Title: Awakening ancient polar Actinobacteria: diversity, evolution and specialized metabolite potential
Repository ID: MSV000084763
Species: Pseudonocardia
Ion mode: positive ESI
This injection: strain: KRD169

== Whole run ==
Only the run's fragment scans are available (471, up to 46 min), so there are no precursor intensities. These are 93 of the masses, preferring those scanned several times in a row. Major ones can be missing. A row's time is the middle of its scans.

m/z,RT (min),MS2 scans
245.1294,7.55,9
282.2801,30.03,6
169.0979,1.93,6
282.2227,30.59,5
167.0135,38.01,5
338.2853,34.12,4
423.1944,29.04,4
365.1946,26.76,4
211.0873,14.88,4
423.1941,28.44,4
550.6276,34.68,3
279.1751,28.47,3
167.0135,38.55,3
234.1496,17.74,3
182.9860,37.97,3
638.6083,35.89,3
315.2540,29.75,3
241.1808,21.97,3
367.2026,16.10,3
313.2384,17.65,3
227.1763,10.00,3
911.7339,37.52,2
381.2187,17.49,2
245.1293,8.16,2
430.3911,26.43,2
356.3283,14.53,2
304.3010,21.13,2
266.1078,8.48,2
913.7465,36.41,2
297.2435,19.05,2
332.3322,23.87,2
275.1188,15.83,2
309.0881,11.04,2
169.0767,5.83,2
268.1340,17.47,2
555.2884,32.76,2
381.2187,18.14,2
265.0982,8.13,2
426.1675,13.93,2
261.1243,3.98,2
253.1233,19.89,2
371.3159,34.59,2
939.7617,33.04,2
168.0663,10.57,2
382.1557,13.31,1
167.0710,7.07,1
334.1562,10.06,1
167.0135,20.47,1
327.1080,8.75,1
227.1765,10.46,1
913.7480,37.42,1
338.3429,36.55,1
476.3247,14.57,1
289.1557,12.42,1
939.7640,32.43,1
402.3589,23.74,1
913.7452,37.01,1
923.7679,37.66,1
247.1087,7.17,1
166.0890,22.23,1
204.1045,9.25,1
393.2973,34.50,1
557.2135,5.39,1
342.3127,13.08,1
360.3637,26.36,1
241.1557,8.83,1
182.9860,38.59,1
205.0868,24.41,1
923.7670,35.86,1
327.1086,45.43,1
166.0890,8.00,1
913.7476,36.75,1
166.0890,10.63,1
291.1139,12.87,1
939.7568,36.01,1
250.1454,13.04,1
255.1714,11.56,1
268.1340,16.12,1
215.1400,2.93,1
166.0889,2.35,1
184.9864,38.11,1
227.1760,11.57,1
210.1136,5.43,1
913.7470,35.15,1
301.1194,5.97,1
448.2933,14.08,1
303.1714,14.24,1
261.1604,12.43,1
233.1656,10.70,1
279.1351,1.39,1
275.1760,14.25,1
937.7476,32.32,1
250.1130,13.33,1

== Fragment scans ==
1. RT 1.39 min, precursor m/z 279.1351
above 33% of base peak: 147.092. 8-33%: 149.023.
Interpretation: [M+H]+ of C14H18N2O4; best candidate, uncertain: alpha-ribazole, Cc1cc2ncn(C3OC(CO)C(O)C3O)c2cc1C.
Ranked candidates for C14H18N2O4 [M+H]+:
  alpha-ribazole, Cc1cc2ncn(C3OC(CO)C(O)C3O)c2cc1C: 53%
  not listed: 47%
Peak formulas, by exact mass:
  147.092 C9H11N2+
  149.023 C8H5O3+

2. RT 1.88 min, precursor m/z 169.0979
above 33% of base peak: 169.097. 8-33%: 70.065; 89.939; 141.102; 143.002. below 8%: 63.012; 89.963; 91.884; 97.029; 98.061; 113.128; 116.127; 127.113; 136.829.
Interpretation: C8H13N2O2+; most likely C8H12N2O2 as [M+H]+. No structure assigned.

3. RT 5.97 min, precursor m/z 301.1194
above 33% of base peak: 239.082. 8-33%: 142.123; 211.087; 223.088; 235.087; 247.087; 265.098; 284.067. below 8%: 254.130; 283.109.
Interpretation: [M+H]+ of C16H16N2O4; best candidate, uncertain: 3,4,5-trihydroxy-1-(9H-pyrido[3,4-b]indol-1-yl)pentan-1-one, O=C(CC(O)C(O)CO)c1nccc2c1[nH]c1ccccc12.
Ranked candidates for C16H16N2O4 [M+H]+:
  3,4,5-trihydroxy-1-(9H-pyrido[3,4-b]indol-1-yl)pentan-1-one, O=C(CC(O)C(O)CO)c1nccc2c1[nH]c1ccccc12: 54%
  3,4,5-trihydroxy-2-(9H-pyrido[3,4-b]indol-1-yl)pentanal, O=CC(c1nccc2c1[nH]c1ccccc12)C(O)C(O)CO: 8%
  not listed: 38%
Peak formulas, by exact mass:
  211.087 C13H11N2O+ loss of C3H6O3
  223.088 C14H11N2O+ loss of C2H6O3
  235.087 C15H11N2O+
  239.082 C14H11N2O2+ loss of C2H6O2
  247.087 C16H11N2O+ loss of 3 H2O
  265.098 C16H13N2O2+ loss of 2 H2O
  283.109 C16H15N2O3+ loss of H2O

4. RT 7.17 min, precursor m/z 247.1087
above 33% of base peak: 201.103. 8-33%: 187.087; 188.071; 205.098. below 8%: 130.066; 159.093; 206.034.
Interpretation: [M+H]+ of N-Acetyltryptophan (C13H14N2O3); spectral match. c1ccc2[nH]cc(CC(NC(C)=O)C(=O)O)c2c1.
Peak formulas, by exact mass:
  130.066 C9H8N+ indolylmethyl (quinolinium)
  159.093 C10H11N2+ tryptophan immonium
  187.087 C11H11N2O+ loss of C2H4O2
  188.071 C11H10NO2+ (piece *C(Cc1c[nH]c2ccccc12)C(=O)O)
  201.103 C12H13N2O+ loss of CH2O2
  205.098 C11H13N2O2+ loss of C2H2O

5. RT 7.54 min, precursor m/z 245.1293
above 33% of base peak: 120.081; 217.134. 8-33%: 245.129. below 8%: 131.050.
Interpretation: cyclo(L-Phe-D-Pro), O=C1NC(Cc2ccccc2)C(=O)N2CCCC12 or a close isomer (C14H16N2O2, [M+H]+).
Peak formulas, by exact mass:
  120.081 C8H10N+
  131.050 C9H7O+
  217.134 C13H17N2O+ loss of CO
  245.129 C14H17N2O2+ (precursor)

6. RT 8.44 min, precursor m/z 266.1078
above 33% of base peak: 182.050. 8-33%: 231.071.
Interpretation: [M+H]+ of C11H15N5OS, probably CSc1nc(NCC=C(C)CO)c2[nH]cnc2n1.
Ranked candidates for C11H15N5OS [M+H]+:
  CSc1nc(NCC=C(C)CO)c2[nH]cnc2n1: 77%
  not listed: 23%
Peak formulas, by exact mass:
  182.050 C6H8N5S+ (piece *Nc1nc(SC)nc2nc[nH]c12)
  231.071 C11H11N4S+ loss of H2O + NH3

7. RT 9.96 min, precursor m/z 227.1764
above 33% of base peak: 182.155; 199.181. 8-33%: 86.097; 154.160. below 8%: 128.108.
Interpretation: C12H23N2O2+; most likely C12H22N2O2 as [M+H]+. No structure assigned. Likely class: Carboxylic acids and derivatives.
Ranked candidates for C12H22N2O2 [M+H]+:
  Cyclo(L-leucyl-leucyl), CC(C)CC1NC(=O)C(CC(C)C)NC1=O: 28%
  Cyclo-(Leu-Ile), CCC(C)C1N=C(O)C(CC(C)C)N=C1O: 14%
  cyclo(L-isoleucyl-isoleucyl), CCC(C)C1NC(=O)C(C(C)CC)NC1=O: 7%
  not listed: 51%
Peak formulas, by exact mass:
  86.097 C5H12N+
  128.108 C7H14NO+ loss of C5H9NO
  154.160 C10H20N+ loss of C2H3NO2
  182.155 C11H20NO+ loss of CH3NO
  199.181 C11H23N2O+ loss of CO

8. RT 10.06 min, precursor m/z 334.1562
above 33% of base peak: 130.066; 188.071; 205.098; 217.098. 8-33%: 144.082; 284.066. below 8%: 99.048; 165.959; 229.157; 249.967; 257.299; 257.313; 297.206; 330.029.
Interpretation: Likely O=C(O)C(Cc1c[nH]c2ccccc12)NCc1c[nH]c2ccccc12 or a close isomer (C20H19N3O2, [M+H]+).
Ranked candidates for C20H19N3O2 [M+H]+:
  O=C(O)C(Cc1c[nH]c2ccccc12)NCc1c[nH]c2ccccc12: 40%
  not listed: 60%
Peak formulas, by exact mass:
  130.066 C9H8N+
  144.082 C10H10N+
  188.071 C11H10NO2+
  205.098 C11H13N2O2+
  217.098 C12H13N2O2+

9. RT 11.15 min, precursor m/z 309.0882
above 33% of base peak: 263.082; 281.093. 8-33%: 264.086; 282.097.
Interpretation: [M+H]+ of C17H12N2O4, probably Flazin, O=C(O)c1cc2c([nH]c3ccccc32)c(-c2ccc(CO)o2)n1.
Ranked candidates for C17H12N2O4 [M+H]+:
  Flazin, O=C(O)c1cc2c([nH]c3ccccc32)c(-c2ccc(CO)o2)n1: 76%
  not listed: 24%
Peak formulas, by exact mass:
  263.082 C16H11N2O2+ loss of CH2O2
  281.093 C16H13N2O3+ loss of CO

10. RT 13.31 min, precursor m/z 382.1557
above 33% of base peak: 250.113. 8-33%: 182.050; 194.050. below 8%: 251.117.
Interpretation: [M+H]+ of C16H23N5O4S, probably CSc1nc(NCC=C(C)C)c2ncn(C3OC(CO)C(O)C3O)c2n1.
Ranked candidates for C16H23N5O4S [M+H]+:
  CSc1nc(NCC=C(C)C)c2ncn(C3OC(CO)C(O)C3O)c2n1: 74%
  not listed: 26%
Peak formulas, by exact mass:
  182.050 C6H8N5S+
  194.050 C7H8N5S+
  250.113 C11H16N5S+ (piece *n1cnc2c(NCC=C(C)C)nc(SC)nc21)

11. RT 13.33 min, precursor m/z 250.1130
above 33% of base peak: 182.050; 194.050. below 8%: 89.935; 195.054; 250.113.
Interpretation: [M+H]+ of C11H15N5S; best candidate, uncertain: N-(3-methylbut-2-enyl)-2-methylsulfanyl-7H-purin-6-amine, CSc1nc(NCC=C(C)C)c2[nH]cnc2n1. This scan alone may not settle the call.
Ranked candidates for C11H15N5S [M+H]+:
  N-(3-methylbut-2-enyl)-2-methylsulfanyl-7H-purin-6-amine, CSc1nc(NCC=C(C)C)c2[nH]cnc2n1: 55%
  not listed: 45%
Peak formulas, by exact mass:
  182.050 C6H8N5S+ loss of C5H8
  194.050 C7H8N5S+ loss of C4H8
  250.113 C11H16N5S+ (precursor)

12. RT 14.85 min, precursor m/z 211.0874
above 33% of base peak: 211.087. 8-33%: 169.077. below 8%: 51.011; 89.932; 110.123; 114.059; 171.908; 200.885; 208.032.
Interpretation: C13H11N2O+; most likely C13H10N2O as [M+H]+. No structure assigned.

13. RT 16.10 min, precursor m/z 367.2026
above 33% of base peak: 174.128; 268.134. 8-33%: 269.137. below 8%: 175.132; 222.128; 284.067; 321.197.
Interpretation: C22H27N2O3+; most likely C22H26N2O3 as [M+H]+. No structure assigned. Likely class: Carboxylic acids and derivatives.
Ranked candidates for C22H26N2O3 [M+H]+:
  O=C(O)C(Cc1ccccc1)NC(Cc1ccccc1)C(=O)N1CCCC1 (in silico): 11%
  CC(C)C(N)C(=O)N1Cc2ccccc2CC1C(=O)OCc1ccccc1: 5%
  not listed: 84%
Peak formulas, by exact mass:
  174.128 C12H16N+
  222.128 C16H16N+
  268.134 C17H18NO2+ loss of C5H9NO
  321.197 C21H25N2O+ loss of CH2O2

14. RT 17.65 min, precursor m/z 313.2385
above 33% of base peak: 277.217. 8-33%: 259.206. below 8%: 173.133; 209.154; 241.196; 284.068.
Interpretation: C18H33O4+; most likely C18H32O4 as [M+H]+. No structure assigned.
Peak formulas, by exact mass:
  209.154 C13H21O2+
  241.196 C18H25+
  259.206 C18H27O+ loss of 3 H2O
  277.217 C18H29O2+ loss of 2 H2O

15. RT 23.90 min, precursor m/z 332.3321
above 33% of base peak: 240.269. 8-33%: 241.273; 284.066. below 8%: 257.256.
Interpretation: Likely Benzyl-dimethyl-tetradecylammonium, CCCCCCCCCCCCCC[N+](C)(C)Cc1ccccc1 or a close isomer (C23H42N, [M]+). Likely class: Benzene and substituted derivatives. This scan alone may not settle the call.
Peak formulas, by exact mass:
  240.269 C16H34N+ loss of C7H8

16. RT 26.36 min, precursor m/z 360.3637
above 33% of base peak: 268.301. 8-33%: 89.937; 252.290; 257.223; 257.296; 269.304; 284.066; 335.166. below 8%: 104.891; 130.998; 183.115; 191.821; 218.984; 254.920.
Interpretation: Cetalkonium, CCCCCCCCCCCCCCCC[N+](C)(C)Cc1ccccc1 or a close isomer (C25H46N, [M]+).
Ranked candidates for C25H46N [M]+:
  Cetalkonium, CCCCCCCCCCCCCCCC[N+](C)(C)Cc1ccccc1: 43%
  not listed: 57%
Peak formulas, by exact mass:
  268.301 C18H38N+ loss of C7H8

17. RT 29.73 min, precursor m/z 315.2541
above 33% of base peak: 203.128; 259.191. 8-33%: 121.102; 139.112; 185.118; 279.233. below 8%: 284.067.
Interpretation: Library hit: Dibutyl sebacate; C18H34O4; [M+H]+; O=C(CCCCCCCCC(=O)OCCCC)OCCCC.
Peak formulas, by exact mass:
  121.102 C9H13+
  139.112 C9H15O+
  185.118 C10H17O3+
  203.128 C10H19O4+
  259.191 C14H27O4+ (piece *OC(=O)CCCCCCCCC(=O)OCCCC)

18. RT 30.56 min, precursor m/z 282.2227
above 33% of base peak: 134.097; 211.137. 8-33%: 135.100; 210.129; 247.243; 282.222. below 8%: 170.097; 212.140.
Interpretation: C20H28N+; most likely C20H27N as [M+H]+. No structure assigned.
Ranked candidates for C20H27N [M+H]+:
  N-phenyl-4-(2,4,4-trimethylpentan-2-yl)aniline, CC(C)(C)CC(C)(C)c1ccc(Nc2ccccc2)cc1: 32%
  DBDPA, CC(C)(C)c1ccc(Nc2ccc(C(C)(C)C)cc2)cc1: 4%
  not listed: 64%
Peak formulas, by exact mass:
  134.097 C9H12N+
  170.097 C12H12N+
  210.129 C15H16N+ loss of C5H12
  211.137 C15H17N+•
  282.222 C20H28N+ (precursor)

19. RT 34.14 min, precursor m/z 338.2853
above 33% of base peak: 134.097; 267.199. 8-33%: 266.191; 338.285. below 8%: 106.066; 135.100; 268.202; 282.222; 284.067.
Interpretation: [M+H]+ of C24H35N, probably CC(C)(C)CC(C)(C)c1ccc(Nc2ccc(C(C)(C)C)cc2)cc1.
Ranked candidates for C24H35N [M+H]+:
  CC(C)(C)CC(C)(C)c1ccc(Nc2ccc(C(C)(C)C)cc2)cc1: 74%
  not listed: 26%
Peak formulas, by exact mass:
  106.066 C7H8N+
  134.097 C9H12N+
  266.191 C19H24N+ (piece *C(C)(C)c1ccc(Nc2ccc(C(C)(C)C)cc2)cc1)
  267.199 C19H25N+•
  282.222 C20H28N+ loss of C4H8
  338.285 C24H36N+ (precursor)

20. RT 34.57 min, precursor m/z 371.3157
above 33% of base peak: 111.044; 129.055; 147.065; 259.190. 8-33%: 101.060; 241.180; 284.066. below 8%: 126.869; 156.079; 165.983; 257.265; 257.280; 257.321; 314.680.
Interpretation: Formula C22H42O4, ion [M+H]+. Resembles Di(2-ethylhexyl) adipate (CCCCC(CC)COC(=O)CCCCC(=O)OCC(CC)CCCC) but not peak for peak; possibly an isomer.
Peak formulas, by exact mass:
  101.060 C5H9O2+
  111.044 C6H7O2+
  129.055 C6H9O3+
  147.065 C6H11O4+
  241.180 C14H25O3+
  259.190 C14H27O4+

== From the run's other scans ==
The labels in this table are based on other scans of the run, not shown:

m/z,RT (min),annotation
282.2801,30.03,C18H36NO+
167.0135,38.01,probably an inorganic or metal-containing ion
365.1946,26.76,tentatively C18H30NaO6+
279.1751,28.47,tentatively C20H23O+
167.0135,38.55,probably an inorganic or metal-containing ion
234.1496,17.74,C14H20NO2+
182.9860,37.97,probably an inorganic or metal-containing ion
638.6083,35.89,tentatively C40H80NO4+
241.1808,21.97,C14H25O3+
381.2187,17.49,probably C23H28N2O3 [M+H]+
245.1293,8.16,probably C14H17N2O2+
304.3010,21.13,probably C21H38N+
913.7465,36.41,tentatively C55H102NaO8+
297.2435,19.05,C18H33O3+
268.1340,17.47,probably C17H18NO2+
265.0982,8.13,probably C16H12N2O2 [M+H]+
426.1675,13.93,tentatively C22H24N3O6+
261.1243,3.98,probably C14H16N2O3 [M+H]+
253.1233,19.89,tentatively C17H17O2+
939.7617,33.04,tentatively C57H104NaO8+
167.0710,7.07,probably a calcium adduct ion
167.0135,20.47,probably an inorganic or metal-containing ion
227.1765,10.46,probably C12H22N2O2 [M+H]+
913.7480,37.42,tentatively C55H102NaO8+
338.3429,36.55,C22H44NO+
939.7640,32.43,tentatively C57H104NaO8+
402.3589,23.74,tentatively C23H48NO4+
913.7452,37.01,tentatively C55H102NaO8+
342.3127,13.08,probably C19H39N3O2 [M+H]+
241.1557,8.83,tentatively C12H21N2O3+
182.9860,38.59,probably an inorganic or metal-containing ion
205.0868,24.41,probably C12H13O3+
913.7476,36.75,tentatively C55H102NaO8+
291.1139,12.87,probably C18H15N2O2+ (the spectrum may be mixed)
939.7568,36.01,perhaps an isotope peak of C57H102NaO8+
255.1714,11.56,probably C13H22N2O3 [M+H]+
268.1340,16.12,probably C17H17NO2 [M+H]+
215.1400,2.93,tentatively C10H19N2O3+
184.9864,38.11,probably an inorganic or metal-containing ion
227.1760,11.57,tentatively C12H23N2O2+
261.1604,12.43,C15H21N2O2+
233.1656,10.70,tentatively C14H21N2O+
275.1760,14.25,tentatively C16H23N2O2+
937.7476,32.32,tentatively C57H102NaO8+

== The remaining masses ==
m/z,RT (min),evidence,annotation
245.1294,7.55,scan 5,"cyclo(L-Phe-D-Pro) or an isomer, C14H16N2O2 [M+H]+"
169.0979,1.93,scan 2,probably C8H12N2O2 [M+H]+
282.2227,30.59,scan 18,probably C20H27N [M+H]+
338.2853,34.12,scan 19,"likely CC(C)(C)CC(C)(C)c1ccc(Nc2ccc(C(C)(C)C)cc2)cc1, C24H35N [M+H]+, usually a lab contaminant"
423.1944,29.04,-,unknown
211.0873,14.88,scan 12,probably C13H10N2O [M+H]+
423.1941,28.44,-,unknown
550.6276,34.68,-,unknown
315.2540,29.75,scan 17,"putatively Dibutyl sebacate, C18H34O4 [M+H]+, usually a lab contaminant"
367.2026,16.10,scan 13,probably C22H26N2O3 [M+H]+
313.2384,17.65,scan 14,probably C18H32O4 [M+H]+
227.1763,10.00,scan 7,probably C12H22N2O2 [M+H]+
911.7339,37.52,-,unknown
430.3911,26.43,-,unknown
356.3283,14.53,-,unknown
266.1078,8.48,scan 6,"likely CSc1nc(NCC=C(C)CO)c2[nH]cnc2n1, C11H15N5OS [M+H]+"
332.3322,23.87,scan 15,"likely Benzyl-dimethyl-tetradecylammonium or an isomer, C23H42N [M]+, usually a lab contaminant"
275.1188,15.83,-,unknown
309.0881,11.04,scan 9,"likely Flazin, C17H12N2O4 [M+H]+"
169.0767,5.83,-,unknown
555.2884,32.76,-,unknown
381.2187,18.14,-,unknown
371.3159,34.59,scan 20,"tentatively Di(2-ethylhexyl) adipate or an isomer, C22H42O4 [M+H]+, usually a lab contaminant"
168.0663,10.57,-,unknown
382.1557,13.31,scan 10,"likely CSc1nc(NCC=C(C)C)c2ncn(C3OC(CO)C(O)C3O)c2n1, C16H23N5O4S [M+H]+"
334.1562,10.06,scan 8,"likely O=C(O)C(Cc1c[nH]c2ccccc12)NCc1c[nH]c2ccccc12 or an isomer, C20H19N3O2 [M+H]+"
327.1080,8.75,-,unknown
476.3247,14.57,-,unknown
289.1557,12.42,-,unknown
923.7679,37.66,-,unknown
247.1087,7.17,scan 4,"putatively N-Acetyltryptophan, C13H14N2O3 [M+H]+"
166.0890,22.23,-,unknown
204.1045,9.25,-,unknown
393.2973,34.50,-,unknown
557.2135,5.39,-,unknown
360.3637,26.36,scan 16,"Cetalkonium or an isomer, C25H46N [M]+, usually a lab contaminant"
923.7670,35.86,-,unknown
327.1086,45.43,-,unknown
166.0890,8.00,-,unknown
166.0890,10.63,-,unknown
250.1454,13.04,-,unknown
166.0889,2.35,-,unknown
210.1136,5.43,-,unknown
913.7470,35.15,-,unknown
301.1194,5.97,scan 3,"tentatively 3,4,5-trihydroxy-1-(9H-pyrido[3,4-b]indol-1-yl)pentan-1-one, C16H16N2O4 [M+H]+"
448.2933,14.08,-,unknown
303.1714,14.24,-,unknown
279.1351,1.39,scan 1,"tentatively alpha-ribazole, C14H18N2O4 [M+H]+"
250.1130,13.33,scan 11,"tentatively N-(3-methylbut-2-enyl)-2-methylsulfanyl-7H-purin-6-amine, C11H15N5S [M+H]+"

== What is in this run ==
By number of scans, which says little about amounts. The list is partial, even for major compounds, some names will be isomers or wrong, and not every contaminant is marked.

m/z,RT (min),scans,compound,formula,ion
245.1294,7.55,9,cyclo(L-Phe-D-Pro) or an isomer,C14H16N2O2,[M+H]+
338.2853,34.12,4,"likely CC(C)(C)CC(C)(C)c1ccc(Nc2ccc(C(C)(C)C)cc2)cc1, usually a lab contaminant",C24H35N,[M+H]+
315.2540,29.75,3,"putatively Dibutyl sebacate, usually a lab contaminant",C18H34O4,[M+H]+
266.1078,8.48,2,likely CSc1nc(NCC=C(C)CO)c2[nH]cnc2n1,C11H15N5OS,[M+H]+
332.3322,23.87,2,"likely Benzyl-dimethyl-tetradecylammonium or an isomer, usually a lab contaminant",C23H42N,[M]+
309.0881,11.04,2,likely Flazin,C17H12N2O4,[M+H]+
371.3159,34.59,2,"tentatively Di(2-ethylhexyl) adipate or an isomer, usually a lab contaminant",C22H42O4,[M+H]+
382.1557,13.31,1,likely CSc1nc(NCC=C(C)C)c2ncn(C3OC(CO)C(O)C3O)c2n1,C16H23N5O4S,[M+H]+
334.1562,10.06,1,likely O=C(O)C(Cc1c[nH]c2ccccc12)NCc1c[nH]c2ccccc12 or an isomer,C20H19N3O2,[M+H]+
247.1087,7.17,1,putatively N-Acetyltryptophan,C13H14N2O3,[M+H]+
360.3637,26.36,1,"Cetalkonium or an isomer, usually a lab contaminant",C25H46N,[M]+
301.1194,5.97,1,"tentatively 3,4,5-trihydroxy-1-(9H-pyrido[3,4-b]indol-1-yl)pentan-1-one",C16H16N2O4,[M+H]+
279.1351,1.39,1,tentatively alpha-ribazole,C14H18N2O4,[M+H]+
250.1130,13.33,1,tentatively N-(3-methylbut-2-enyl)-2-methylsulfanyl-7H-purin-6-amine,C11H15N5S,[M+H]+